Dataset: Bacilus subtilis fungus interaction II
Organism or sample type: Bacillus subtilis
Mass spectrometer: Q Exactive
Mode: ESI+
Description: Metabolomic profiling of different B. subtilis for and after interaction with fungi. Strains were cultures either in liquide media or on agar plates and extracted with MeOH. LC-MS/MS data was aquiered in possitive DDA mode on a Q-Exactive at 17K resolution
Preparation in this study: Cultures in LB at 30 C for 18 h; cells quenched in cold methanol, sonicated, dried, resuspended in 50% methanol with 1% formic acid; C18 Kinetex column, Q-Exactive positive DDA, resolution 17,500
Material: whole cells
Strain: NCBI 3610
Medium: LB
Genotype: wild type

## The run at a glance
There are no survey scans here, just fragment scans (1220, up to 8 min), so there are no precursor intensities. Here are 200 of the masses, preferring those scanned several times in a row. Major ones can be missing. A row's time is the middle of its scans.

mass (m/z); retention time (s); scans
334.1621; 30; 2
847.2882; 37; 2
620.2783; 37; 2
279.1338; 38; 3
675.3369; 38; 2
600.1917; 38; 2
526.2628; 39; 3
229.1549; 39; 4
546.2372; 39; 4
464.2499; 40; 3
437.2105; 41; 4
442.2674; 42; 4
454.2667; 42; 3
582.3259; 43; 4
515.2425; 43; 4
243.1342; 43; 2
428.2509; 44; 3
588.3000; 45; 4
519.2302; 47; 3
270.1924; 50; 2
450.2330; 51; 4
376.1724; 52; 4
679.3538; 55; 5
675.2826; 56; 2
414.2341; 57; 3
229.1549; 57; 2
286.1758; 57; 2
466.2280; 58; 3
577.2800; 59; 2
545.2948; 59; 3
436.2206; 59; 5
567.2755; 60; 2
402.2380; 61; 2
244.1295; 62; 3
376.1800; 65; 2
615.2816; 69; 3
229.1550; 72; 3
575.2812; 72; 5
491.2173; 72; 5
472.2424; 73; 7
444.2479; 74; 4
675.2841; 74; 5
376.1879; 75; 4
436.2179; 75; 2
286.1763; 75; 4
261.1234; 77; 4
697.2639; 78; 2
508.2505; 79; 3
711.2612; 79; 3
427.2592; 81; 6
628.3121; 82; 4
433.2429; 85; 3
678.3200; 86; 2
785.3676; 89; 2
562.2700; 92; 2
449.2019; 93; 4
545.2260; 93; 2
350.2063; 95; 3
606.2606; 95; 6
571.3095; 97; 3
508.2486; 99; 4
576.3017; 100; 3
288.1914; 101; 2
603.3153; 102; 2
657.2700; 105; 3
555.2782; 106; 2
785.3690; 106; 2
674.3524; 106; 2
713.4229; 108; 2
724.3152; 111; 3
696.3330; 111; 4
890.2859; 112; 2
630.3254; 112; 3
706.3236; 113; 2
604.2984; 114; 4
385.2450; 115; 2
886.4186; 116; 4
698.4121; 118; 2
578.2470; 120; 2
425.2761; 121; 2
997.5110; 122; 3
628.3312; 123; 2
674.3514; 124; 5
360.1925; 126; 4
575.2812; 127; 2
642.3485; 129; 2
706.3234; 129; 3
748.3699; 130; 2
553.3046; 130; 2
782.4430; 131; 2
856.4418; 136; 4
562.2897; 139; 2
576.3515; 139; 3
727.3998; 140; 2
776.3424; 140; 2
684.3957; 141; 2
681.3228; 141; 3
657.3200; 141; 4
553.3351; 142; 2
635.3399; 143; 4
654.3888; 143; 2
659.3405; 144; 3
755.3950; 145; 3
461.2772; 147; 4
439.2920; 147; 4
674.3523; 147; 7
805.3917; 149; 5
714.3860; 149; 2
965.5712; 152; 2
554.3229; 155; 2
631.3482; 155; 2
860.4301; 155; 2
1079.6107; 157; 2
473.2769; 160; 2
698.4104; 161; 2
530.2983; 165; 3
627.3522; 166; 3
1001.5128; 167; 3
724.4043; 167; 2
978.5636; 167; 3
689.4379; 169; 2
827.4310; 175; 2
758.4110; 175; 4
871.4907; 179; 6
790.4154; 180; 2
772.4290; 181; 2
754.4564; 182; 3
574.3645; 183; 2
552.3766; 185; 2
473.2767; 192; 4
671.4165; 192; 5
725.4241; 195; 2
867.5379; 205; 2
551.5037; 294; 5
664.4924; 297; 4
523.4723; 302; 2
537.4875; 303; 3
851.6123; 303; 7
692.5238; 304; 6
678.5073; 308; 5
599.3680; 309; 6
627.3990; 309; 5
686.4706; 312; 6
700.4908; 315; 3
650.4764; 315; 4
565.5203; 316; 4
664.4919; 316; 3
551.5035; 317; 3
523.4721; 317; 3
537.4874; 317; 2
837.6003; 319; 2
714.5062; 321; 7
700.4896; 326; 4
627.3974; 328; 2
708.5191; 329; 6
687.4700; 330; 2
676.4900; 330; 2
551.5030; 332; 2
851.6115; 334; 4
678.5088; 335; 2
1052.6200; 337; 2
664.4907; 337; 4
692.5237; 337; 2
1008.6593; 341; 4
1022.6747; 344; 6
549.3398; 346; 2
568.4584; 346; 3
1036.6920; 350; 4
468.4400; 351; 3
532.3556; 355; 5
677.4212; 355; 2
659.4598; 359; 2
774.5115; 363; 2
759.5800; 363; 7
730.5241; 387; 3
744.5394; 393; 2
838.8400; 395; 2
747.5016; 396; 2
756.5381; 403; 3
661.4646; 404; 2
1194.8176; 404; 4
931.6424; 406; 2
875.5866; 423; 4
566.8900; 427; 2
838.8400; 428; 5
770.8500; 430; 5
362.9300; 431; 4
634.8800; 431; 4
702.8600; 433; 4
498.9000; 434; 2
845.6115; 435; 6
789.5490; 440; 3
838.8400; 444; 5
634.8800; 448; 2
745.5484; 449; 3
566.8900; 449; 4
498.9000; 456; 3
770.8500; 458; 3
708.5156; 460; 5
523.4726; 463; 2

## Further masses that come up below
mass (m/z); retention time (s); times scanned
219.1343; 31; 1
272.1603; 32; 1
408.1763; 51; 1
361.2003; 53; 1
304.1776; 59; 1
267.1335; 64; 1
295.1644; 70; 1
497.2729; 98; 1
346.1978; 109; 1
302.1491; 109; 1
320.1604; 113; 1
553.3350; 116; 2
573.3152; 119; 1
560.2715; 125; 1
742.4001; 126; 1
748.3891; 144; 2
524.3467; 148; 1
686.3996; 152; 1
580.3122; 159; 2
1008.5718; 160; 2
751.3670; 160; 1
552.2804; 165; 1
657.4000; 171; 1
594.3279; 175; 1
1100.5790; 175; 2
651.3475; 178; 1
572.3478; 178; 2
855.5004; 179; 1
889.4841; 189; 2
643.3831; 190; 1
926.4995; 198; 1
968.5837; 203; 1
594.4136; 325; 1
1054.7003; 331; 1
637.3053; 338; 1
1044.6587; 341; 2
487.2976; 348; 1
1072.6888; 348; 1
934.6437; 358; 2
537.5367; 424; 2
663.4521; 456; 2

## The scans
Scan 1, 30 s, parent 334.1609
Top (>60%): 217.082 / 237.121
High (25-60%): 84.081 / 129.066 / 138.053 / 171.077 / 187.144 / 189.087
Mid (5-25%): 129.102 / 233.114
Tentatively Thr-Asp-Val, CC(C)C(NC(=O)C(CC(=O)O)NC(=O)C(N)C(C)O)C(=O)O or a related isomer (C13H23N3O7, [M+H]+). (p = 0.51).
Peak assignments:
233.114 C9H17N2O5+
217.082 C8H13N2O5+
189.087 C7H13N2O4+
187.144 C9H19N2O2+
171.077 C7H11N2O3+
129.102 C6H13N2O+
129.066 C5H9N2O2+
84.081 C5H10N+
Possible structures for C13H23N3O7 [M+H]+ (probability):
Thr-Asp-Val, CC(C)C(NC(=O)C(CC(=O)O)NC(=O)C(N)C(C)O)C(=O)O 0.37
other 0.63

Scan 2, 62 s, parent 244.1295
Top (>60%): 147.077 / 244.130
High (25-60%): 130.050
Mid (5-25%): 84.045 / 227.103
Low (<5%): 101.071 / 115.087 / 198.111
Tentatively Pro-Gln, NC(=O)CCC(NC(=O)C1CCCN1)C(=O)O or a related isomer (C10H17N3O4, [M+H]+). (p = 0.67). Likely class: Carboxylic acids and derivatives.
Peak assignments:
244.130 C10H18N3O4+ precursor
227.103 C10H15N2O4+
147.077 C5H11N2O3+
130.050 C5H8NO3+
115.087 C5H11N2O+
84.045 C4H6NO+

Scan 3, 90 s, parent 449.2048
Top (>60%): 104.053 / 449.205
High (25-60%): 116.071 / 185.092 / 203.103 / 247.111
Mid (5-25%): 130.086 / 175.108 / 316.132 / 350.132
Tentatively CSCCC(NC(=O)C(NC(=O)C(N)C(C)O)C(C)O)C(=O)N1CCCC1C(=O)O or a related isomer (C18H32N4O7S, [M+H]+). (p = 0.53). Likely class: Carboxylic acids and derivatives.
Peak assignments:
449.205 C18H33N4O7S+ precursor
350.132 C17H22N2O4S+•
316.132 C13H22N3O4S+
247.111 C10H19N2O3S+
203.103 C8H15N2O4+
185.092 C8H13N2O3+
175.108 C7H15N2O3+
130.086 C6H12NO2+
116.071 C5H10NO2+
104.053 C4H10NS+

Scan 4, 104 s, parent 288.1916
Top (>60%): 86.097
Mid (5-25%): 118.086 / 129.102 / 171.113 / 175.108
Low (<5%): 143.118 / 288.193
Tentatively Ile-Gly-Val, CCC(C)C(N)C(=O)NCC(=O)NC(C(=O)O)C(C)C or a related isomer (C13H25N3O4, [M+H]+). (p = 0.57). Likely class: Polypeptides.
Peak assignments:
288.193 C13H26N3O4+ precursor
175.108 C7H15N2O3+
171.113 C8H15N2O2+
143.118 C7H15N2O+
129.102 C6H13N2O+
118.086 C5H12NO2+
86.097 C5H12N+

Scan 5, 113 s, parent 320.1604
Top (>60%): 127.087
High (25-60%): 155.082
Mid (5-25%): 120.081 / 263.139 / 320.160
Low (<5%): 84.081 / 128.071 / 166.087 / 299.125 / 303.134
[M+H]+ of C16H21N3O4; probably Gly-Pro-Phe, NCC(=O)N1CCCC1C(=O)NC(Cc1ccccc1)C(=O)O or a near isomer. (p = 0.74). Likely class: Polypeptides.
Peak assignments:
320.160 C16H22N3O4+ precursor
263.139 C14H19N2O3+
155.082 C7H11N2O2+
127.087 C6H11N2O+
120.081 C8H10N+

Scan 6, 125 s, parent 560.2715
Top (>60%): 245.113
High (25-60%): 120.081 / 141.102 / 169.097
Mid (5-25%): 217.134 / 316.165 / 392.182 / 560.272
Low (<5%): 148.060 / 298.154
[M+H]+ of C27H37N5O8; probably CC(N)C(=O)N1CCCC1C(=O)NC(Cc1ccccc1)C(=O)N1CCCC1C(=O)NC(CCC(=O)O)C(=O)O or a near isomer. (p = 0.77). Likely class: Polypeptides.
Peak assignments:
560.272 C27H38N5O8+ precursor
392.182 C19H26N3O6+
316.165 C17H22N3O3+
245.113 C10H17N2O5+
217.134 C13H17N2O+
169.097 C8H13N2O2+
141.102 C7H13N2O+
120.081 C8H10N+

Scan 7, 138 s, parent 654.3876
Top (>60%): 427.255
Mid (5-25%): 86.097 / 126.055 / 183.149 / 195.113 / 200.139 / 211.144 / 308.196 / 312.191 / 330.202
Tentatively CCC(C)C(NC(=O)C(N)CC(N)=O)C(=O)N1CCCC1C(=O)N1CCCC1C(=O)NC(CC(C)C)C(=O)NC(C(=O)O)C(C)O or a related isomer (C30H51N7O9, [M+H]+). (p = 0.50). Likely class: Polypeptides.
Peak assignments:
427.255 C20H35N4O6+
312.191 C15H26N3O4+
308.196 C16H26N3O3+
211.144 C11H19N2O2+
200.139 C9H18N3O2+
195.113 C10H15N2O2+
183.149 C10H19N2O+
126.055 C6H8NO2+
86.097 C5H12N+

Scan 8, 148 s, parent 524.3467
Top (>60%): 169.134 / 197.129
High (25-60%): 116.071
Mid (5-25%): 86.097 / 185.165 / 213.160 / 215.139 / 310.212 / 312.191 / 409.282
Tentatively CC(C)CC(NC(=O)C(N)C(C)C)C(=O)N1CCCC1C(=O)NC(C(=O)N1CCCC1C(=O)O)C(C)C or a related isomer (C26H45N5O6, [M+H]+). (p = 0.58). Likely class: Polypeptides.
Peak assignments:
409.282 C21H37N4O4+
312.191 C15H26N3O4+
310.212 C16H28N3O3+
215.139 C10H19N2O3+
213.160 C11H21N2O2+
197.129 C10H17N2O2+
185.165 C10H21N2O+
169.134 C9H17N2O+
116.071 C5H10NO2+
86.097 C5H12N+

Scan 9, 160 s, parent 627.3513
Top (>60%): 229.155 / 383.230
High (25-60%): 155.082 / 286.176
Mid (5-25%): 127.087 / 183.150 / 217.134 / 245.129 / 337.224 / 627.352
[M+H]+ of C32H46N6O7; probably Isoleucine, L-prolyl-phenylalanyl-prolylglycyl-prolyl-, CCC(C)C(NC(=O)C1CCCN1C(=O)CNC(=O)C1CCCN1C(=O)C(Cc1ccccc1)NC(=O)C1CCCN1)C(=O)O or a near isomer. (p = 0.72). Likely class: Polypeptides.
Peak assignments:
627.352 C32H47N6O7+ precursor
383.230 C18H31N4O5+
286.176 C13H24N3O4+
245.129 C14H17N2O2+
229.155 C11H21N2O3+
217.134 C13H17N2O+
183.150 C10H19N2O+
155.082 C7H11N2O2+
127.087 C6H11N2O+

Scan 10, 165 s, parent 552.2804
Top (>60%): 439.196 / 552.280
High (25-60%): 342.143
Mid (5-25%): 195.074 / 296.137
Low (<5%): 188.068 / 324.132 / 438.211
Tentatively CC(C)CC(NC(=O)C1CCCN1C(=O)C(Cc1ccccc1)NC(=O)C1CCCN1C(=O)CN)C(=O)O or a related isomer (C27H39N5O6, [M+Na]+). (p = 0.52) Likely class: Polypeptides.

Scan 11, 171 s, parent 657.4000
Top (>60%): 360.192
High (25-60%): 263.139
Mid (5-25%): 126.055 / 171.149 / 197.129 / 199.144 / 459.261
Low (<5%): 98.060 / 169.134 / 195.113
[M+H]+ of C34H52N6O7; probably CC(C)C(N)C(=O)NC(C(=O)NC(C(=O)N1CCCC1C(=O)N1CCCC1C(=O)NC(Cc1ccccc1)C(=O)O)C(C)C)C(C)C or a near isomer. (p = 0.71). Likely class: Polypeptides.
Peak assignments:
459.261 C24H35N4O5+
360.192 C19H26N3O4+
263.139 C14H19N2O3+
199.144 C10H19N2O2+
197.129 C10H17N2O2+
171.149 C9H19N2O+
126.055 C6H8NO2+
98.060 C5H8NO+

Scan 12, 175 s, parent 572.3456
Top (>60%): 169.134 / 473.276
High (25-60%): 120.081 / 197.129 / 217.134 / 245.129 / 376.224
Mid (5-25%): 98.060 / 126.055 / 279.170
Tentatively CC(C)CC(NC(=O)C(Cc1ccccc1)NC(=O)C1CCCN1C(=O)C1CCCN1C(=O)C(N)C(C)C)C(=O)O or a related isomer (C30H45N5O6, [M+H]+). (p = 0.57). Likely class: Polypeptides.
Peak assignments:
473.276 C25H37N4O5+
376.224 C20H30N3O4+
279.170 C15H23N2O3+
245.129 C14H17N2O2+
217.134 C13H17N2O+
197.129 C10H17N2O2+
169.134 C9H17N2O+
126.055 C6H8NO2+
120.081 C8H10N+
98.060 C5H8NO+

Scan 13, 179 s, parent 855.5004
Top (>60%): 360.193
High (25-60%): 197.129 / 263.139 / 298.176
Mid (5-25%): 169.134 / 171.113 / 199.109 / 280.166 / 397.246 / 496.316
Tentatively CC(C)C(NC(=O)C(NC(=O)C1CCCN1C(=O)C(N)C(C)O)C(C)C)C(=O)NC(C(=O)N1CCCC1C(=O)N1CCCC1C(=O)NC(Cc1ccccc1)C(=O)O)C(C)C or a related isomer (C43H66N8O10, [M+H]+). (p = 0.64). Likely class: Polypeptides.
Peak assignments:
280.166 C14H22N3O3+
263.139 C14H19N2O3+
199.109 C9H15N2O3+
197.129 C10H17N2O2+
171.113 C8H15N2O2+
169.134 C9H17N2O+

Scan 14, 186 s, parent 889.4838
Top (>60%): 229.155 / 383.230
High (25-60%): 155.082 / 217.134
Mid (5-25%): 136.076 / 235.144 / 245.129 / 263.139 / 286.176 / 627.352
Tentatively CCC(C)C(NC(=O)C1CCCN1C(=O)CNC(=O)C1CCCN1C(=O)C(Cc1ccccc1)NC(=O)C1CCCN1C(=O)C(Cc1ccc(O)cc1)NC(=O)C(N)C(C)C)C(=O)O or a related isomer (C46H64N8O10, [M+H]+). (p = 0.51). Likely class: Carboxylic acids and derivatives.
Peak assignments:
263.139 C14H19N2O3+
245.129 C14H17N2O2+
235.144 C13H19N2O2+
229.155 C11H21N2O3+
217.134 C13H17N2O+
155.082 C7H11N2O2+
136.076 C8H10NO+
Possible structures for C46H64N8O10 [M+H]+ (probability):
CCC(C)C(NC(=O)C1CCCN1C(=O)CNC(=O)C1CCCN1C(=O)C(Cc1ccccc1)NC(=O)C1CCCN1C(=O)C(Cc1ccc(O)cc1)NC(=O)C(N)C(C)C)C(=O)O 0.37
CCC(C)C(NC(=O)C1CCCN1C(=O)CNC(=O)C1CCCN1C(=O)C(Cc1ccccc1)NC(=O)C1CCCN1C(=O)C(NC(=O)C(N)Cc1ccc(O)cc1)C(C)C)C(=O)O (in silico) 0.03
other 0.60

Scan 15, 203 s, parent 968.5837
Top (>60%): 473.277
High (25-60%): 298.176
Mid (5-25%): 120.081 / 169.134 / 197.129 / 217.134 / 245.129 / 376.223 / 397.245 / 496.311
Tentatively CC(C)CC(NC(=O)C(Cc1ccccc1)NC(=O)C1CCCN1C(=O)C1CCCN1C(=O)C(NC(=O)C(NC(=O)C(NC(=O)C1CCCN1C(=O)C(N)C(C)O)C(C)C)C(C)C)C(C)C)C(=O)O or a related isomer (C49H77N9O11, [M+H]+). (p = 0.51). Likely class: Polypeptides.
Peak assignments:
245.129 C14H17N2O2+
217.134 C13H17N2O+
197.129 C10H17N2O2+
169.134 C9H17N2O+
120.081 C8H10N+
Possible structures for C49H77N9O11 [M+H]+ (probability):
CC(C)CC(NC(=O)C(Cc1ccccc1)NC(=O)C1CCCN1C(=O)C1CCCN1C(=O)C(NC(=O)C(NC(=O)C(NC(=O)C1CCCN1C(=O)C(N)C(C)O)C(C)C)C(C)C)C(C)C)C(=O)O 0.29
other 0.71

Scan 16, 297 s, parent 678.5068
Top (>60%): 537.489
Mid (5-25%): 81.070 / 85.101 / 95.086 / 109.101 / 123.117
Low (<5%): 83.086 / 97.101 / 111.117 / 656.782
Fragments are those of a phosphatidylethanolamine. Mass fits PE 31:0, C36H72NO8P, as [M+H]+.
Peak assignments:
537.489 C34H65O4+
123.117 C9H15+
111.117 C8H15+
109.101 C8H13+
97.101 C7H13+
95.086 C7H11+
85.101 C6H13+
83.086 C6H11+
81.070 C6H9+

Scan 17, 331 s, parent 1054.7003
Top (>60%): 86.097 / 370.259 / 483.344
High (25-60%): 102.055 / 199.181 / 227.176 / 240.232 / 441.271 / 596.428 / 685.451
Tentatively CCC(C)CCCCCCCCC(O)CC(=O)NC(CCC(=O)O)C(=O)NC(CC(C)C)C(=O)NC(CC(C)C)C(=O)NC(C(=O)NC(CC(=O)O)C(=O)NC(CC(C)C)C(=O)NC(CC(C)C)C(=O)O)C(C)C or a related isomer (C53H95N7O14, [M+H]+). (p = 0.52). Likely class: Carboxylic acids and derivatives.
Peak assignments:
240.232 C15H30NO+
227.176 C12H23N2O2+
199.181 C11H23N2O+
102.055 C4H8NO2+
86.097 C5H12N+
Possible structures for C53H95N7O14 [M+H]+ (probability):
CCC(C)CCCCCCCCC(O)CC(=O)NC(CCC(=O)O)C(=O)NC(CC(C)C)C(=O)NC(CC(C)C)C(=O)NC(C(=O)NC(CC(=O)O)C(=O)NC(CC(C)C)C(=O)NC(CC(C)C)C(=O)O)C(C)C 0.19
CC(C)CCCCCCCCCC(O)CC(=O)NC(CCC(=O)O)C(=O)NC(CC(C)C)C(=O)NC(CC(C)C)C(=O)NC(C(=O)NC(CC(=O)O)C(=O)NC(CC(C)C)C(=O)NC(CC(C)C)C(=O)O)C(C)C 0.12
Gageostatin B, CCC(C)CC(C)CCCCCC(O)CC(=O)NC(CCC(=O)O)C(=O)NC(CC(C)C)C(=O)NC(CC(C)C)C(=O)NC(C(=O)NC(CC(=O)O)C(=O)NC(CC(C)C)C(=O)NC(CC(C)C)C(=O)O)C(C)C 0.05
other 0.64

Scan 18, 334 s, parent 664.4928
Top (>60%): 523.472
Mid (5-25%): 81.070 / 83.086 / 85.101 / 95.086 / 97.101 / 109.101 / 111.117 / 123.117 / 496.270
Level 3: PE 30:0 | C35H70NO8P | [M+H]+.
Peak assignments:
523.472 C33H63O4+
123.117 C9H15+
111.117 C8H15+
109.101 C8H13+
97.101 C7H13+
95.086 C7H11+
85.101 C6H13+
83.086 C6H11+
81.070 C6H9+

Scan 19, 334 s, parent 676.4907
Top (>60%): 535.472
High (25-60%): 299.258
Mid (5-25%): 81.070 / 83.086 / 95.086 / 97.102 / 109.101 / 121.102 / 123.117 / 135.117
PE 31:1, C36H70NO8P, [M+H]+; phosphatidylethanolamine by its class-specific fragments. Sum composition; the individual chains are not resolved.
Peak assignments:
535.472 C34H63O4+
299.258 C18H35O3+
135.117 C10H15+
123.117 C9H15+
121.102 C9H13+
109.101 C8H13+
97.102 C7H13+
95.086 C7H11+
83.086 C6H11+
81.070 C6H9+

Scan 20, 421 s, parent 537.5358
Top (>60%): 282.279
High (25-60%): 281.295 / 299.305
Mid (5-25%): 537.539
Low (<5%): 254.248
[M+H]+ of C34H68N2O2; probably N-[2-(hexadecanoylamino)ethyl]hexadecanamide, CCCCCCCCCCCCCCCC(=O)NCCNC(=O)CCCCCCCCCCCCCCC or a near isomer. (p = 0.73). Likely class: Fatty Acyls.
Peak assignments:
537.539 C34H69N2O2+ precursor
299.305 C18H39N2O+
282.279 C18H36NO+
281.295 C18H37N2+

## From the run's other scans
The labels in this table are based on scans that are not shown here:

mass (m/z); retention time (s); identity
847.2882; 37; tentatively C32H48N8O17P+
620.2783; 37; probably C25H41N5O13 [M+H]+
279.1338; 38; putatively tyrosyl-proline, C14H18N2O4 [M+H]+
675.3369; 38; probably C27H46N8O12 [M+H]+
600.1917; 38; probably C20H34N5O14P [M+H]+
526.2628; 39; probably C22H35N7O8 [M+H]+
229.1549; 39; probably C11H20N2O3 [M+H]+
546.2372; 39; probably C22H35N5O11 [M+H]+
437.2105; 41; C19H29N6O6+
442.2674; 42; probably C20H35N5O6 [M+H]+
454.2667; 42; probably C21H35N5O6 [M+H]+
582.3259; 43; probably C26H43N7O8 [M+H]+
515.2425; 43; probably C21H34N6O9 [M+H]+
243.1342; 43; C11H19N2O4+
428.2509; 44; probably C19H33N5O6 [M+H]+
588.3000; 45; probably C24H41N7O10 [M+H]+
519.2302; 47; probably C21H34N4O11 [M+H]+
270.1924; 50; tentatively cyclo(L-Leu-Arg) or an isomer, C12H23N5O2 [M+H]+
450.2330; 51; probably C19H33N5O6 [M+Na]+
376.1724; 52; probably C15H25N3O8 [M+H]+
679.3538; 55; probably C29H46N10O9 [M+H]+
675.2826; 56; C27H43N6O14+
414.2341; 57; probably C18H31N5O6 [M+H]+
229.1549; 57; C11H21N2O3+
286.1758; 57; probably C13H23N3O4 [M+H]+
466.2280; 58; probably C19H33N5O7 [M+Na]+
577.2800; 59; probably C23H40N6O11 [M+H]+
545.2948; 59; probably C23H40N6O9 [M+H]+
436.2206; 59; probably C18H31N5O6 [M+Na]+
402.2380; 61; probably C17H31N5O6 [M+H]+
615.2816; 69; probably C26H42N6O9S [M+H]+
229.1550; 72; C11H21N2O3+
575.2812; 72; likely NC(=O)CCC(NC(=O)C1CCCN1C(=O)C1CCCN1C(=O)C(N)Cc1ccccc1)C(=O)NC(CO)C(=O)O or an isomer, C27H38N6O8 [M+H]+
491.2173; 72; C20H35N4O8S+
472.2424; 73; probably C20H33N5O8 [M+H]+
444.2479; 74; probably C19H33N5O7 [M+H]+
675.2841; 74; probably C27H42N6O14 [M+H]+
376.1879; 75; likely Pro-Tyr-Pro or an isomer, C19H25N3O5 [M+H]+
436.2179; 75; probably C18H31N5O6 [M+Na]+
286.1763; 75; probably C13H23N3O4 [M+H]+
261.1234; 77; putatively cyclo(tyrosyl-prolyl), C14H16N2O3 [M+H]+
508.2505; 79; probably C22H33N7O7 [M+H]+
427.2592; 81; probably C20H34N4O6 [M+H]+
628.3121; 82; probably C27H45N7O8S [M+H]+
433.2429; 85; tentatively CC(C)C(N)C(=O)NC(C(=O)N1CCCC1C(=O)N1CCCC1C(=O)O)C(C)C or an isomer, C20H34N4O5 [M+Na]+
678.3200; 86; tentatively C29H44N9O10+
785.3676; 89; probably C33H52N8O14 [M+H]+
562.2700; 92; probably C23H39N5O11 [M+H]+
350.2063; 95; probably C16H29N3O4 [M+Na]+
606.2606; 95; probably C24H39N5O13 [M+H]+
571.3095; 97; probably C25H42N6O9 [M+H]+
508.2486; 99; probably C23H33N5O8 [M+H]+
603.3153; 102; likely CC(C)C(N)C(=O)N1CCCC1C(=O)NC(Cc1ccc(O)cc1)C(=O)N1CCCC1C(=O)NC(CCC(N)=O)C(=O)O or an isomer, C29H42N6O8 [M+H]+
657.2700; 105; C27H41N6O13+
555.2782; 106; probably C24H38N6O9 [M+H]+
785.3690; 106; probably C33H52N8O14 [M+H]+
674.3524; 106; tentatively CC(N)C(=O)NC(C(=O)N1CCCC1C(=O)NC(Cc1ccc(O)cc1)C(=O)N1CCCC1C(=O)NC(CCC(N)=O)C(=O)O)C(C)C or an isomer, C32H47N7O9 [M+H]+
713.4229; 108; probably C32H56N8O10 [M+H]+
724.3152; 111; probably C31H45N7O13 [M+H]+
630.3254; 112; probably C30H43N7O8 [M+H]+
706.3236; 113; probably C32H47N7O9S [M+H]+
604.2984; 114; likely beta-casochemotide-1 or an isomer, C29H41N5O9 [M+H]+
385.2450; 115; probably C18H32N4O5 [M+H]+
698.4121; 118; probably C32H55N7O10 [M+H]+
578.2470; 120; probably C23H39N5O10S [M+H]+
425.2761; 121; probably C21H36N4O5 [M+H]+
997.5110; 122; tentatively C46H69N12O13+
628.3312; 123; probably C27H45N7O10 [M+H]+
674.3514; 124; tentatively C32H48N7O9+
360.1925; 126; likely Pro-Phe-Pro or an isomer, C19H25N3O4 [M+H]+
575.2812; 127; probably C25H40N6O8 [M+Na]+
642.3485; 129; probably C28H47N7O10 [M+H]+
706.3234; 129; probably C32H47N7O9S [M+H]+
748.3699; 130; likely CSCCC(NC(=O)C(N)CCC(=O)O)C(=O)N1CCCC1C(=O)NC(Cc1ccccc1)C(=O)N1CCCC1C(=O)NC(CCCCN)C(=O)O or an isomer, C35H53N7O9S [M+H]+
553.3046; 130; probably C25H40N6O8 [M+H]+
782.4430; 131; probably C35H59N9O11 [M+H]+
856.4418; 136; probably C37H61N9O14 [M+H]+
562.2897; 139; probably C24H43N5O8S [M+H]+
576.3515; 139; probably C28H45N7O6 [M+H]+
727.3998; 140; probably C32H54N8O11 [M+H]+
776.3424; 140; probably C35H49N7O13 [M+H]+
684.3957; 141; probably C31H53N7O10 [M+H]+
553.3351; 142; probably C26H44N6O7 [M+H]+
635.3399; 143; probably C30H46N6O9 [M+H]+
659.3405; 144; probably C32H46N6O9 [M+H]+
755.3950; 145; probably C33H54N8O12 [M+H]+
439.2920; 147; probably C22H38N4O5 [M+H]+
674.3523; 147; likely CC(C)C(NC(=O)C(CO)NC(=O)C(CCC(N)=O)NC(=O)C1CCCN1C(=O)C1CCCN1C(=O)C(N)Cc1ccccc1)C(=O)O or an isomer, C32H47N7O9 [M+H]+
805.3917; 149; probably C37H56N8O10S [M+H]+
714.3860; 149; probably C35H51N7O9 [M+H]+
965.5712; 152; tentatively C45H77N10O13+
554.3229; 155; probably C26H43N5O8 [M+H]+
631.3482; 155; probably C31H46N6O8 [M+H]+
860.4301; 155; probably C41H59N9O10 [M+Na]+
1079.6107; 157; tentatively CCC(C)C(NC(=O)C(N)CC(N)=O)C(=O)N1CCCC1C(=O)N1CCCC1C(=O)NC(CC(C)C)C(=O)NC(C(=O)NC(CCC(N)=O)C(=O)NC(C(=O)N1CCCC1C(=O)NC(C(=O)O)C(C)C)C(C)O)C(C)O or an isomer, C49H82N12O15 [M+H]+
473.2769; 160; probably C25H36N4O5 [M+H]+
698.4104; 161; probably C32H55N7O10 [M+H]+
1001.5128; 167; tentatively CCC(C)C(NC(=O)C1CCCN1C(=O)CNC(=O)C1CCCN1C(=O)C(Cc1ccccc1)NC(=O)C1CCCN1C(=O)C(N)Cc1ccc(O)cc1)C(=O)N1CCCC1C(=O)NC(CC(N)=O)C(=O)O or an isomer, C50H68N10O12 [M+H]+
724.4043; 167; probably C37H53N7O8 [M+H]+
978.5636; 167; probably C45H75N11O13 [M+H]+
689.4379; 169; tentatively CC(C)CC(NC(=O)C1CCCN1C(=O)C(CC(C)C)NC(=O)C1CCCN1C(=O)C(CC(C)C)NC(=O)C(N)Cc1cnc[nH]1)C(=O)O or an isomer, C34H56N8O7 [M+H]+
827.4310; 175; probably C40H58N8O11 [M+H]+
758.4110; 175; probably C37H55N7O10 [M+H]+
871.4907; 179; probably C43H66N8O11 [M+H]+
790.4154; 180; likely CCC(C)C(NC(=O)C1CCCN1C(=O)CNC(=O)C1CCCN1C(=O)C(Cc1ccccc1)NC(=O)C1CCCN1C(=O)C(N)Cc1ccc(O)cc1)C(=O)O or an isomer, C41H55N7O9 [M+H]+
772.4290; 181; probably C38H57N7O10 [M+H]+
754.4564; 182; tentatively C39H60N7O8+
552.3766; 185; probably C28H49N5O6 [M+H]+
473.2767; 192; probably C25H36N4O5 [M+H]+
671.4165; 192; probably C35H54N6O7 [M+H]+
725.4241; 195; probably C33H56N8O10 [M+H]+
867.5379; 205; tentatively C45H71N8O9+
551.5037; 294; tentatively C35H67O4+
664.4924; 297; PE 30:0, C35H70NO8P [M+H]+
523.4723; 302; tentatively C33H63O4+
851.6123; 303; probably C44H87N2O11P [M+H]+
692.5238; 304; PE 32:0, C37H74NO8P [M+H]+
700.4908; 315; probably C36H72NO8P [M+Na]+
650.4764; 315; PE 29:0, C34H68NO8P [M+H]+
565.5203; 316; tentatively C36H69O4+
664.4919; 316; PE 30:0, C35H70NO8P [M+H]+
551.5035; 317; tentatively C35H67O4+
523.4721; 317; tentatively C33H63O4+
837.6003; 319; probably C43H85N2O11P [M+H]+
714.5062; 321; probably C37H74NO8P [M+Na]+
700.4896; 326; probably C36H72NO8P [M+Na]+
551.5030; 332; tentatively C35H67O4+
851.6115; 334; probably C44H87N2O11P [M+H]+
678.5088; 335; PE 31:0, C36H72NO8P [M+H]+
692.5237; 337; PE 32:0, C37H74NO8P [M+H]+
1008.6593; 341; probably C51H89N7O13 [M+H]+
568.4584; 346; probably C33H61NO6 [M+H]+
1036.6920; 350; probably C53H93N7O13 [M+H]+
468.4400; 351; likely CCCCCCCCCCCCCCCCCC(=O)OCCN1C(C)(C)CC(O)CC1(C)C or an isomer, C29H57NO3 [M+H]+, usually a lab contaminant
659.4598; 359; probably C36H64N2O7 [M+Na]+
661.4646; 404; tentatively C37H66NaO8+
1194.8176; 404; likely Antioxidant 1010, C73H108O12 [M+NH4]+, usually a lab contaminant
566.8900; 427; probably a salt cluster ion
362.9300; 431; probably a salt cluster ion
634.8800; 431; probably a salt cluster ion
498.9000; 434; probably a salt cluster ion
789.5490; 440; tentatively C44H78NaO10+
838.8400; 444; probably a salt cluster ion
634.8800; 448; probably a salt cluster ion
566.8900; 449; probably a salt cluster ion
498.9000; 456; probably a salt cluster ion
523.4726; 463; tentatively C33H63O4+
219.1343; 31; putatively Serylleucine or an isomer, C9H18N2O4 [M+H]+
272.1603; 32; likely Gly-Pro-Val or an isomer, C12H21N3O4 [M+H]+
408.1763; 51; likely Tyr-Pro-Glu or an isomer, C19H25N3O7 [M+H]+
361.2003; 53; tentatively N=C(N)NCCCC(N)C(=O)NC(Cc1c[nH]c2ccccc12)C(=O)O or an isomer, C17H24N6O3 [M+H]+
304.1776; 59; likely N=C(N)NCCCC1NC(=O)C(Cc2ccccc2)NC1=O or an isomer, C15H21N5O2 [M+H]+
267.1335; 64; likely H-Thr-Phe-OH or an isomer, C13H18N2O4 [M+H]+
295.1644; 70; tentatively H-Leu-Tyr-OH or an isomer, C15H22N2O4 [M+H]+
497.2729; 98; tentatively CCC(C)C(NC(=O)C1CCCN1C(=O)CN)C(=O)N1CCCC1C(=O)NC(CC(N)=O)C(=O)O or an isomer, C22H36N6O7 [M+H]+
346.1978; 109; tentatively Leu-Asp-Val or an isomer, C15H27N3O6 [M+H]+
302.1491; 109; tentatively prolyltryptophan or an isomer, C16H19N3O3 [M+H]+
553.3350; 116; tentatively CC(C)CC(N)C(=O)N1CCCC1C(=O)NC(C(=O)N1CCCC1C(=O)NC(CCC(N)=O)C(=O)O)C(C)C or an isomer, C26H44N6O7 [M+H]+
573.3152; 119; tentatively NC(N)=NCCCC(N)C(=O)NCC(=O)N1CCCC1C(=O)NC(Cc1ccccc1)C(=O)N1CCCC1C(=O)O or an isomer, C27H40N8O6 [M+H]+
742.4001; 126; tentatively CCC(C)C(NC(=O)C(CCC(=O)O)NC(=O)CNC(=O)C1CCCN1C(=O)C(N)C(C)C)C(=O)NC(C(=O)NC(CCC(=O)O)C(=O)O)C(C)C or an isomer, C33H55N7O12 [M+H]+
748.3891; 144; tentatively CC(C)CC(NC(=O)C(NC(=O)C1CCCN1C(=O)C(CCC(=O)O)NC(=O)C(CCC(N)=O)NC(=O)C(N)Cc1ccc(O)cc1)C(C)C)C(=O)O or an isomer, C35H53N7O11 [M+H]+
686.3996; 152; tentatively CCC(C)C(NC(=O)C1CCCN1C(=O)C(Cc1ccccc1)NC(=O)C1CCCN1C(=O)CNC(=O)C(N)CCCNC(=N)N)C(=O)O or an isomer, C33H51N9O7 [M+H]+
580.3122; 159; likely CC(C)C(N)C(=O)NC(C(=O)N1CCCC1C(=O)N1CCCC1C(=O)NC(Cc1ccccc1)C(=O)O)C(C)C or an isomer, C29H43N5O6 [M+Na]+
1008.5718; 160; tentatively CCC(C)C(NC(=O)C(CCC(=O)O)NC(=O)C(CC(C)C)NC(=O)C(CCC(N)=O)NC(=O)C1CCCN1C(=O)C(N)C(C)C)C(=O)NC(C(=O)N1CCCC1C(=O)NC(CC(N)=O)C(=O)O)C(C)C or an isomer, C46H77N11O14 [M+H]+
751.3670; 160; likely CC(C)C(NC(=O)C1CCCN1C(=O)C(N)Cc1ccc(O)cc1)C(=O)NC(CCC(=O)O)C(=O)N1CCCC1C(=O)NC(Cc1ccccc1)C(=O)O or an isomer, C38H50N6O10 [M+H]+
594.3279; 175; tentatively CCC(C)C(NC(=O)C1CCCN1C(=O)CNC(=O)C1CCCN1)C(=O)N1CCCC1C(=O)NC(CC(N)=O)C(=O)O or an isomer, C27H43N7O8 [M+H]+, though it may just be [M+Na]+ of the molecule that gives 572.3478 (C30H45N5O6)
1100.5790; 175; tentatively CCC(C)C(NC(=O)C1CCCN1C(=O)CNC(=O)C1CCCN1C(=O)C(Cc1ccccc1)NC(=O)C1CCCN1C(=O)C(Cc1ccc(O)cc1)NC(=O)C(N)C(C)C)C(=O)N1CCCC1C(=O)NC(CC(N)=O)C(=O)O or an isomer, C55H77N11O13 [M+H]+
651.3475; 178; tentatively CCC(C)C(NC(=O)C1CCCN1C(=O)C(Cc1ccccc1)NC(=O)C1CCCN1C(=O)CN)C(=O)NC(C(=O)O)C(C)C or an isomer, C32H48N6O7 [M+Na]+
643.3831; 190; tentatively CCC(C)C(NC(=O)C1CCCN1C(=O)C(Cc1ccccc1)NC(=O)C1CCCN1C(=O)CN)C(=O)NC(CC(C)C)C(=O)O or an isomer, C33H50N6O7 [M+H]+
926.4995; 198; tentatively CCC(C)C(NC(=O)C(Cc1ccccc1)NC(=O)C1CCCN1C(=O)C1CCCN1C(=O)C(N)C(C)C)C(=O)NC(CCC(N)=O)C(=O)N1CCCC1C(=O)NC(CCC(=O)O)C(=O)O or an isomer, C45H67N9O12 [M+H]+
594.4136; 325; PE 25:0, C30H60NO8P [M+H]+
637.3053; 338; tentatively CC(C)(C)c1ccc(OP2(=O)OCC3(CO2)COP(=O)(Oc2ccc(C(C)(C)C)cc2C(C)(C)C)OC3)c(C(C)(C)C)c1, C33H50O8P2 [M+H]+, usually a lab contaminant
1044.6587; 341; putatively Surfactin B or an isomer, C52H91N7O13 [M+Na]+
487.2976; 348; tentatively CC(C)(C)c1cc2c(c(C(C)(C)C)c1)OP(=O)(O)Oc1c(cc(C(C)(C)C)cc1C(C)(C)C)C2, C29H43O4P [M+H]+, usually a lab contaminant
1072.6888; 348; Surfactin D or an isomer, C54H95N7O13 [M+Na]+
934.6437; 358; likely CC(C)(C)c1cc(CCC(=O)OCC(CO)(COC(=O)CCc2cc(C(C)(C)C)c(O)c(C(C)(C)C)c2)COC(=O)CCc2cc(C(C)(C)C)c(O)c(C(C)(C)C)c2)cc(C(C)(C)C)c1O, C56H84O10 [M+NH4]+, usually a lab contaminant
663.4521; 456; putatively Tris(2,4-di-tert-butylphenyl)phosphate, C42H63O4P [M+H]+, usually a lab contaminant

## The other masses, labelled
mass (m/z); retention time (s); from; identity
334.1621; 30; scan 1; tentatively Thr-Asp-Val or an isomer, C13H23N3O7 [M+H]+
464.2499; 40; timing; probably [M+Na]+ of the molecule that gives 442.2674 (C20H35N5O6)
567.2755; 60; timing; probably [M+Na]+ of the molecule that gives 545.2948 (C23H40N6O9)
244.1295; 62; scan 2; tentatively Pro-Gln or an isomer, C10H17N3O4 [M+H]+
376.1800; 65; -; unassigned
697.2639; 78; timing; probably [M+Na]+ of the molecule that gives 675.2841 (C27H42N6O14)
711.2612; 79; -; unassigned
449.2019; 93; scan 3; tentatively CSCCC(NC(=O)C(NC(=O)C(N)C(C)O)C(C)O)C(=O)N1CCCC1C(=O)O or an isomer, C18H32N4O7S [M+H]+
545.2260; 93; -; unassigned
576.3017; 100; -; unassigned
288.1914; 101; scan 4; tentatively Ile-Gly-Val or an isomer, C13H25N3O4 [M+H]+
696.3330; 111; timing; probably [M+Na]+ of the molecule that gives 674.3524 (C32H47N7O9)
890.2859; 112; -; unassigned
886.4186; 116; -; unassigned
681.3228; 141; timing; probably [M+Na]+ of the molecule that gives 659.3405 (C32H46N6O9)
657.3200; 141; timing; probably [M+Na]+ of the molecule that gives 635.3399 (C30H46N6O9)
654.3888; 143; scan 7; tentatively CCC(C)C(NC(=O)C(N)CC(N)=O)C(=O)N1CCCC1C(=O)N1CCCC1C(=O)NC(CC(C)C)C(=O)NC(C(=O)O)C(C)O or an isomer, C30H51N7O9 [M+H]+
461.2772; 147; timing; probably [M+Na]+ of the molecule that gives 439.2920 (C22H38N4O5)
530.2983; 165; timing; probably [M+H]+ of the molecule that gives 552.2804 (C27H39N5O6)
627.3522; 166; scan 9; likely Isoleucine, L-prolyl-phenylalanyl-prolylglycyl-prolyl- or an isomer, C32H46N6O7 [M+H]+
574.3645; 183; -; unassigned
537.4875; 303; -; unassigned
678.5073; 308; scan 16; PE 31:0, C36H72NO8P [M+H]+
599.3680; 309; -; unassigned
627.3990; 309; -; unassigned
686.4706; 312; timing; probably [M+Na]+ of the molecule that gives 664.4919 (PE 30:0)
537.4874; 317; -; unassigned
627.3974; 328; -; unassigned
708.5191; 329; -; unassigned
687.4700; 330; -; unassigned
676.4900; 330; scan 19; PE 31:1, C36H70NO8P [M+H]+
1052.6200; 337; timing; probably [M+2Na-H]+ of the molecule that gives 1008.6593 (C51H89N7O13)
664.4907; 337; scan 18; PE 30:0, C35H70NO8P [M+H]+
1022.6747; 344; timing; probably [M+H]+ of the molecule that gives 1044.6587 (putatively Surfactin B or an isomer)
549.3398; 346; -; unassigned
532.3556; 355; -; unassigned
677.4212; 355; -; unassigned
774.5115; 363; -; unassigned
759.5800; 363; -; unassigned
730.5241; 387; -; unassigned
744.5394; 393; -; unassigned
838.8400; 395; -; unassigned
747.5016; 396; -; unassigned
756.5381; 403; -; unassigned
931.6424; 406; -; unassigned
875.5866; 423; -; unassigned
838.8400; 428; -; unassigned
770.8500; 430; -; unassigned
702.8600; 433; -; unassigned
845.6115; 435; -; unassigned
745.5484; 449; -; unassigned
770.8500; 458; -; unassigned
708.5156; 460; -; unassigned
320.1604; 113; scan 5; likely Gly-Pro-Phe or an isomer, C16H21N3O4 [M+H]+
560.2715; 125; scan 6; likely CC(N)C(=O)N1CCCC1C(=O)NC(Cc1ccccc1)C(=O)N1CCCC1C(=O)NC(CCC(=O)O)C(=O)O or an isomer, C27H37N5O8 [M+H]+
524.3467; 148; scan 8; tentatively CC(C)CC(NC(=O)C(N)C(C)C)C(=O)N1CCCC1C(=O)NC(C(=O)N1CCCC1C(=O)O)C(C)C or an isomer, C26H45N5O6 [M+H]+
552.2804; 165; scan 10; tentatively CC(C)CC(NC(=O)C1CCCN1C(=O)C(Cc1ccccc1)NC(=O)C1CCCN1C(=O)CN)C(=O)O or an isomer, C27H39N5O6 [M+Na]+
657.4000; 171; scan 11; likely CC(C)C(N)C(=O)NC(C(=O)NC(C(=O)N1CCCC1C(=O)N1CCCC1C(=O)NC(Cc1ccccc1)C(=O)O)C(C)C)C(C)C or an isomer, C34H52N6O7 [M+H]+
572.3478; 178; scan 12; tentatively CC(C)CC(NC(=O)C(Cc1ccccc1)NC(=O)C1CCCN1C(=O)C1CCCN1C(=O)C(N)C(C)C)C(=O)O or an isomer, C30H45N5O6 [M+H]+
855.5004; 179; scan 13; tentatively CC(C)C(NC(=O)C(NC(=O)C1CCCN1C(=O)C(N)C(C)O)C(C)C)C(=O)NC(C(=O)N1CCCC1C(=O)N1CCCC1C(=O)NC(Cc1ccccc1)C(=O)O)C(C)C or an isomer, C43H66N8O10 [M+H]+
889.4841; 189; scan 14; tentatively CCC(C)C(NC(=O)C1CCCN1C(=O)CNC(=O)C1CCCN1C(=O)C(Cc1ccccc1)NC(=O)C1CCCN1C(=O)C(Cc1ccc(O)cc1)NC(=O)C(N)C(C)C)C(=O)O or an isomer, C46H64N8O10 [M+H]+
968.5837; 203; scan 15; tentatively CC(C)CC(NC(=O)C(Cc1ccccc1)NC(=O)C1CCCN1C(=O)C1CCCN1C(=O)C(NC(=O)C(NC(=O)C(NC(=O)C1CCCN1C(=O)C(N)C(C)O)C(C)C)C(C)C)C(C)C)C(=O)O or an isomer, C49H77N9O11 [M+H]+
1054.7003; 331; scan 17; tentatively CCC(C)CCCCCCCCC(O)CC(=O)NC(CCC(=O)O)C(=O)NC(CC(C)C)C(=O)NC(CC(C)C)C(=O)NC(C(=O)NC(CC(=O)O)C(=O)NC(CC(C)C)C(=O)NC(CC(C)C)C(=O)O)C(C)C or an isomer, C53H95N7O14 [M+H]+
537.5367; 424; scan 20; likely N-[2-(hexadecanoylamino)ethyl]hexadecanamide or an isomer, C34H68N2O2 [M+H]+, usually a lab contaminant

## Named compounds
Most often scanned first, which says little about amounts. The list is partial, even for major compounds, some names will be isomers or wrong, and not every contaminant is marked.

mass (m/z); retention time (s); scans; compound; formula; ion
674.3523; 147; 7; likely CC(C)C(NC(=O)C(CO)NC(=O)C(CCC(N)=O)NC(=O)C1CCCN1C(=O)C1CCCN1C(=O)C(N)Cc1ccccc1)C(=O)O or an isomer; C32H47N7O9; [M+H]+
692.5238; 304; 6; PE 32:0; C37H74NO8P; [M+H]+
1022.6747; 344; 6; putatively Surfactin B or an isomer; C52H91N7O13; probably [M+H]+
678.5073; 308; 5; PE 31:0; C36H72NO8P; [M+H]+
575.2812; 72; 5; likely NC(=O)CCC(NC(=O)C1CCCN1C(=O)C1CCCN1C(=O)C(N)Cc1ccccc1)C(=O)NC(CO)C(=O)O or an isomer; C27H38N6O8; [M+H]+
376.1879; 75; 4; likely Pro-Tyr-Pro or an isomer; C19H25N3O5; [M+H]+
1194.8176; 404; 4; likely Antioxidant 1010, usually a lab contaminant; C73H108O12; [M+NH4]+
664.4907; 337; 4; PE 30:0; C35H70NO8P; [M+H]+
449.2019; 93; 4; tentatively CSCCC(NC(=O)C(NC(=O)C(N)C(C)O)C(C)O)C(=O)N1CCCC1C(=O)O or an isomer; C18H32N4O7S; [M+H]+
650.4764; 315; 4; PE 29:0; C34H68NO8P; [M+H]+
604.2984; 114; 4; likely beta-casochemotide-1 or an isomer; C29H41N5O9; [M+H]+
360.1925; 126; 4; likely Pro-Phe-Pro or an isomer; C19H25N3O4; [M+H]+
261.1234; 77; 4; putatively cyclo(tyrosyl-prolyl); C14H16N2O3; [M+H]+
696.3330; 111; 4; tentatively CC(N)C(=O)NC(C(=O)N1CCCC1C(=O)NC(Cc1ccc(O)cc1)C(=O)N1CCCC1C(=O)NC(CCC(N)=O)C(=O)O)C(C)C or an isomer; C32H47N7O9; probably [M+Na]+
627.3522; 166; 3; likely Isoleucine, L-prolyl-phenylalanyl-prolylglycyl-prolyl- or an isomer; C32H46N6O7; [M+H]+
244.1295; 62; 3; tentatively Pro-Gln or an isomer; C10H17N3O4; [M+H]+
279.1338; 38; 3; putatively tyrosyl-proline; C14H18N2O4; [M+H]+
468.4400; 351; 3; likely CCCCCCCCCCCCCCCCCC(=O)OCCN1C(C)(C)CC(O)CC1(C)C or an isomer, usually a lab contaminant; C29H57NO3; [M+H]+
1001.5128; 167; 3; tentatively CCC(C)C(NC(=O)C1CCCN1C(=O)CNC(=O)C1CCCN1C(=O)C(Cc1ccccc1)NC(=O)C1CCCN1C(=O)C(N)Cc1ccc(O)cc1)C(=O)N1CCCC1C(=O)NC(CC(N)=O)C(=O)O or an isomer; C50H68N10O12; [M+H]+
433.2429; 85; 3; tentatively CC(C)C(N)C(=O)NC(C(=O)N1CCCC1C(=O)N1CCCC1C(=O)O)C(C)C or an isomer; C20H34N4O5; [M+Na]+
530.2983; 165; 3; tentatively CC(C)CC(NC(=O)C1CCCN1C(=O)C(Cc1ccccc1)NC(=O)C1CCCN1C(=O)CN)C(=O)O or an isomer; C27H39N5O6; probably [M+H]+
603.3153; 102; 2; likely CC(C)C(N)C(=O)N1CCCC1C(=O)NC(Cc1ccc(O)cc1)C(=O)N1CCCC1C(=O)NC(CCC(N)=O)C(=O)O or an isomer; C29H42N6O8; [M+H]+
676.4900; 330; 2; PE 31:1; C36H70NO8P; [M+H]+
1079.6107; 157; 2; tentatively CCC(C)C(NC(=O)C(N)CC(N)=O)C(=O)N1CCCC1C(=O)N1CCCC1C(=O)NC(CC(C)C)C(=O)NC(C(=O)NC(CCC(N)=O)C(=O)NC(C(=O)N1CCCC1C(=O)NC(C(=O)O)C(C)C)C(C)O)C(C)O or an isomer; C49H82N12O15; [M+H]+
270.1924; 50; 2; tentatively cyclo(L-Leu-Arg) or an isomer; C12H23N5O2; [M+H]+
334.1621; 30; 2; tentatively Thr-Asp-Val or an isomer; C13H23N3O7; [M+H]+
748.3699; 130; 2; likely CSCCC(NC(=O)C(N)CCC(=O)O)C(=O)N1CCCC1C(=O)NC(Cc1ccccc1)C(=O)N1CCCC1C(=O)NC(CCCCN)C(=O)O or an isomer; C35H53N7O9S; [M+H]+
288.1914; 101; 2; tentatively Ile-Gly-Val or an isomer; C13H25N3O4; [M+H]+
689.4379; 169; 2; tentatively CC(C)CC(NC(=O)C1CCCN1C(=O)C(CC(C)C)NC(=O)C1CCCN1C(=O)C(CC(C)C)NC(=O)C(N)Cc1cnc[nH]1)C(=O)O or an isomer; C34H56N8O7; [M+H]+
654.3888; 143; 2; tentatively CCC(C)C(NC(=O)C(N)CC(N)=O)C(=O)N1CCCC1C(=O)N1CCCC1C(=O)NC(CC(C)C)C(=O)NC(C(=O)O)C(C)O or an isomer; C30H51N7O9; [M+H]+
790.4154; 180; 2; likely CCC(C)C(NC(=O)C1CCCN1C(=O)CNC(=O)C1CCCN1C(=O)C(Cc1ccccc1)NC(=O)C1CCCN1C(=O)C(N)Cc1ccc(O)cc1)C(=O)O or an isomer; C41H55N7O9; [M+H]+
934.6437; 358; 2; likely CC(C)(C)c1cc(CCC(=O)OCC(CO)(COC(=O)CCc2cc(C(C)(C)C)c(O)c(C(C)(C)C)c2)COC(=O)CCc2cc(C(C)(C)C)c(O)c(C(C)(C)C)c2)cc(C(C)(C)C)c1O, usually a lab contaminant; C56H84O10; [M+NH4]+
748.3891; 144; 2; tentatively CC(C)CC(NC(=O)C(NC(=O)C1CCCN1C(=O)C(CCC(=O)O)NC(=O)C(CCC(N)=O)NC(=O)C(N)Cc1ccc(O)cc1)C(C)C)C(=O)O or an isomer; C35H53N7O11; [M+H]+
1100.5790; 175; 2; tentatively CCC(C)C(NC(=O)C1CCCN1C(=O)CNC(=O)C1CCCN1C(=O)C(Cc1ccccc1)NC(=O)C1CCCN1C(=O)C(Cc1ccc(O)cc1)NC(=O)C(N)C(C)C)C(=O)N1CCCC1C(=O)NC(CC(N)=O)C(=O)O or an isomer; C55H77N11O13; [M+H]+
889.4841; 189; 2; tentatively CCC(C)C(NC(=O)C1CCCN1C(=O)CNC(=O)C1CCCN1C(=O)C(Cc1ccccc1)NC(=O)C1CCCN1C(=O)C(Cc1ccc(O)cc1)NC(=O)C(N)C(C)C)C(=O)O or an isomer; C46H64N8O10; [M+H]+
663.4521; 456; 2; putatively Tris(2,4-di-tert-butylphenyl)phosphate, usually a lab contaminant; C42H63O4P; [M+H]+
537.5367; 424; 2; likely N-[2-(hexadecanoylamino)ethyl]hexadecanamide or an isomer, usually a lab contaminant; C34H68N2O2; [M+H]+
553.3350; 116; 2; tentatively CC(C)CC(N)C(=O)N1CCCC1C(=O)NC(C(=O)N1CCCC1C(=O)NC(CCC(N)=O)C(=O)O)C(C)C or an isomer; C26H44N6O7; [M+H]+
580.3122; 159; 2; likely CC(C)C(N)C(=O)NC(C(=O)N1CCCC1C(=O)N1CCCC1C(=O)NC(Cc1ccccc1)C(=O)O)C(C)C or an isomer; C29H43N5O6; [M+Na]+
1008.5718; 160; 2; tentatively CCC(C)C(NC(=O)C(CCC(=O)O)NC(=O)C(CC(C)C)NC(=O)C(CCC(N)=O)NC(=O)C1CCCN1C(=O)C(N)C(C)C)C(=O)NC(C(=O)N1CCCC1C(=O)NC(CC(N)=O)C(=O)O)C(C)C or an isomer; C46H77N11O14; [M+H]+
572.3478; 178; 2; tentatively CC(C)CC(NC(=O)C(Cc1ccccc1)NC(=O)C1CCCN1C(=O)C1CCCN1C(=O)C(N)C(C)C)C(=O)O or an isomer; C30H45N5O6; [M+H]+
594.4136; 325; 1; PE 25:0; C30H60NO8P; [M+H]+
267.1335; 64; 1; likely H-Thr-Phe-OH or an isomer; C13H18N2O4; [M+H]+
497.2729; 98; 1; tentatively CCC(C)C(NC(=O)C1CCCN1C(=O)CN)C(=O)N1CCCC1C(=O)NC(CC(N)=O)C(=O)O or an isomer; C22H36N6O7; [M+H]+
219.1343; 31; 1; putatively Serylleucine or an isomer; C9H18N2O4; [M+H]+
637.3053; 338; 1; tentatively CC(C)(C)c1ccc(OP2(=O)OCC3(CO2)COP(=O)(Oc2ccc(C(C)(C)C)cc2C(C)(C)C)OC3)c(C(C)(C)C)c1, usually a lab contaminant; C33H50O8P2; [M+H]+
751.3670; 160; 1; likely CC(C)C(NC(=O)C1CCCN1C(=O)C(N)Cc1ccc(O)cc1)C(=O)NC(CCC(=O)O)C(=O)N1CCCC1C(=O)NC(Cc1ccccc1)C(=O)O or an isomer; C38H50N6O10; [M+H]+
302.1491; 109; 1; tentatively prolyltryptophan or an isomer; C16H19N3O3; [M+H]+
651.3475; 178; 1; tentatively CCC(C)C(NC(=O)C1CCCN1C(=O)C(Cc1ccccc1)NC(=O)C1CCCN1C(=O)CN)C(=O)NC(C(=O)O)C(C)C or an isomer; C32H48N6O7; [M+Na]+
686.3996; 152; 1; tentatively CCC(C)C(NC(=O)C1CCCN1C(=O)C(Cc1ccccc1)NC(=O)C1CCCN1C(=O)CNC(=O)C(N)CCCNC(=N)N)C(=O)O or an isomer; C33H51N9O7; [M+H]+
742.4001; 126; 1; tentatively CCC(C)C(NC(=O)C(CCC(=O)O)NC(=O)CNC(=O)C1CCCN1C(=O)C(N)C(C)C)C(=O)NC(C(=O)NC(CCC(=O)O)C(=O)O)C(C)C or an isomer; C33H55N7O12; [M+H]+
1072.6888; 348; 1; Surfactin D or an isomer; C54H95N7O13; [M+Na]+
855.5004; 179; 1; tentatively CC(C)C(NC(=O)C(NC(=O)C1CCCN1C(=O)C(N)C(C)O)C(C)C)C(=O)NC(C(=O)N1CCCC1C(=O)N1CCCC1C(=O)NC(Cc1ccccc1)C(=O)O)C(C)C or an isomer; C43H66N8O10; [M+H]+
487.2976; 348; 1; tentatively CC(C)(C)c1cc2c(c(C(C)(C)C)c1)OP(=O)(O)Oc1c(cc(C(C)(C)C)cc1C(C)(C)C)C2, usually a lab contaminant; C29H43O4P; [M+H]+
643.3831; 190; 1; tentatively CCC(C)C(NC(=O)C1CCCN1C(=O)C(Cc1ccccc1)NC(=O)C1CCCN1C(=O)CN)C(=O)NC(CC(C)C)C(=O)O or an isomer; C33H50N6O7; [M+H]+
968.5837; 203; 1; tentatively CC(C)CC(NC(=O)C(Cc1ccccc1)NC(=O)C1CCCN1C(=O)C1CCCN1C(=O)C(NC(=O)C(NC(=O)C(NC(=O)C1CCCN1C(=O)C(N)C(C)O)C(C)C)C(C)C)C(C)C)C(=O)O or an isomer; C49H77N9O11; [M+H]+
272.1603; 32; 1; likely Gly-Pro-Val or an isomer; C12H21N3O4; [M+H]+
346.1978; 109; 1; tentatively Leu-Asp-Val or an isomer; C15H27N3O6; [M+H]+
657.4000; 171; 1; likely CC(C)C(N)C(=O)NC(C(=O)NC(C(=O)N1CCCC1C(=O)N1CCCC1C(=O)NC(Cc1ccccc1)C(=O)O)C(C)C)C(C)C or an isomer; C34H52N6O7; [M+H]+
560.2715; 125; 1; likely CC(N)C(=O)N1CCCC1C(=O)NC(Cc1ccccc1)C(=O)N1CCCC1C(=O)NC(CCC(=O)O)C(=O)O or an isomer; C27H37N5O8; [M+H]+
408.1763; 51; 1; likely Tyr-Pro-Glu or an isomer; C19H25N3O7; [M+H]+
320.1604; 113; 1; likely Gly-Pro-Phe or an isomer; C16H21N3O4; [M+H]+
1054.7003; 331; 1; tentatively CCC(C)CCCCCCCCC(O)CC(=O)NC(CCC(=O)O)C(=O)NC(CC(C)C)C(=O)NC(CC(C)C)C(=O)NC(C(=O)NC(CC(=O)O)C(=O)NC(CC(C)C)C(=O)NC(CC(C)C)C(=O)O)C(C)C or an isomer; C53H95N7O14; [M+H]+
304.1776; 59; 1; likely N=C(N)NCCCC1NC(=O)C(Cc2ccccc2)NC1=O or an isomer; C15H21N5O2; [M+H]+
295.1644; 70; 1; tentatively H-Leu-Tyr-OH or an isomer; C15H22N2O4; [M+H]+
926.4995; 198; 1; tentatively CCC(C)C(NC(=O)C(Cc1ccccc1)NC(=O)C1CCCN1C(=O)C1CCCN1C(=O)C(N)C(C)C)C(=O)NC(CCC(N)=O)C(=O)N1CCCC1C(=O)NC(CCC(=O)O)C(=O)O or an isomer; C45H67N9O12; [M+H]+
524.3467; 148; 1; tentatively CC(C)CC(NC(=O)C(N)C(C)C)C(=O)N1CCCC1C(=O)NC(C(=O)N1CCCC1C(=O)O)C(C)C or an isomer; C26H45N5O6; [M+H]+
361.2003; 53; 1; tentatively N=C(N)NCCCC(N)C(=O)NC(Cc1c[nH]c2ccccc12)C(=O)O or an isomer; C17H24N6O3; [M+H]+
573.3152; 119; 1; tentatively NC(N)=NCCCC(N)C(=O)NCC(=O)N1CCCC1C(=O)NC(Cc1ccccc1)C(=O)N1CCCC1C(=O)O or an isomer; C27H40N8O6; [M+H]+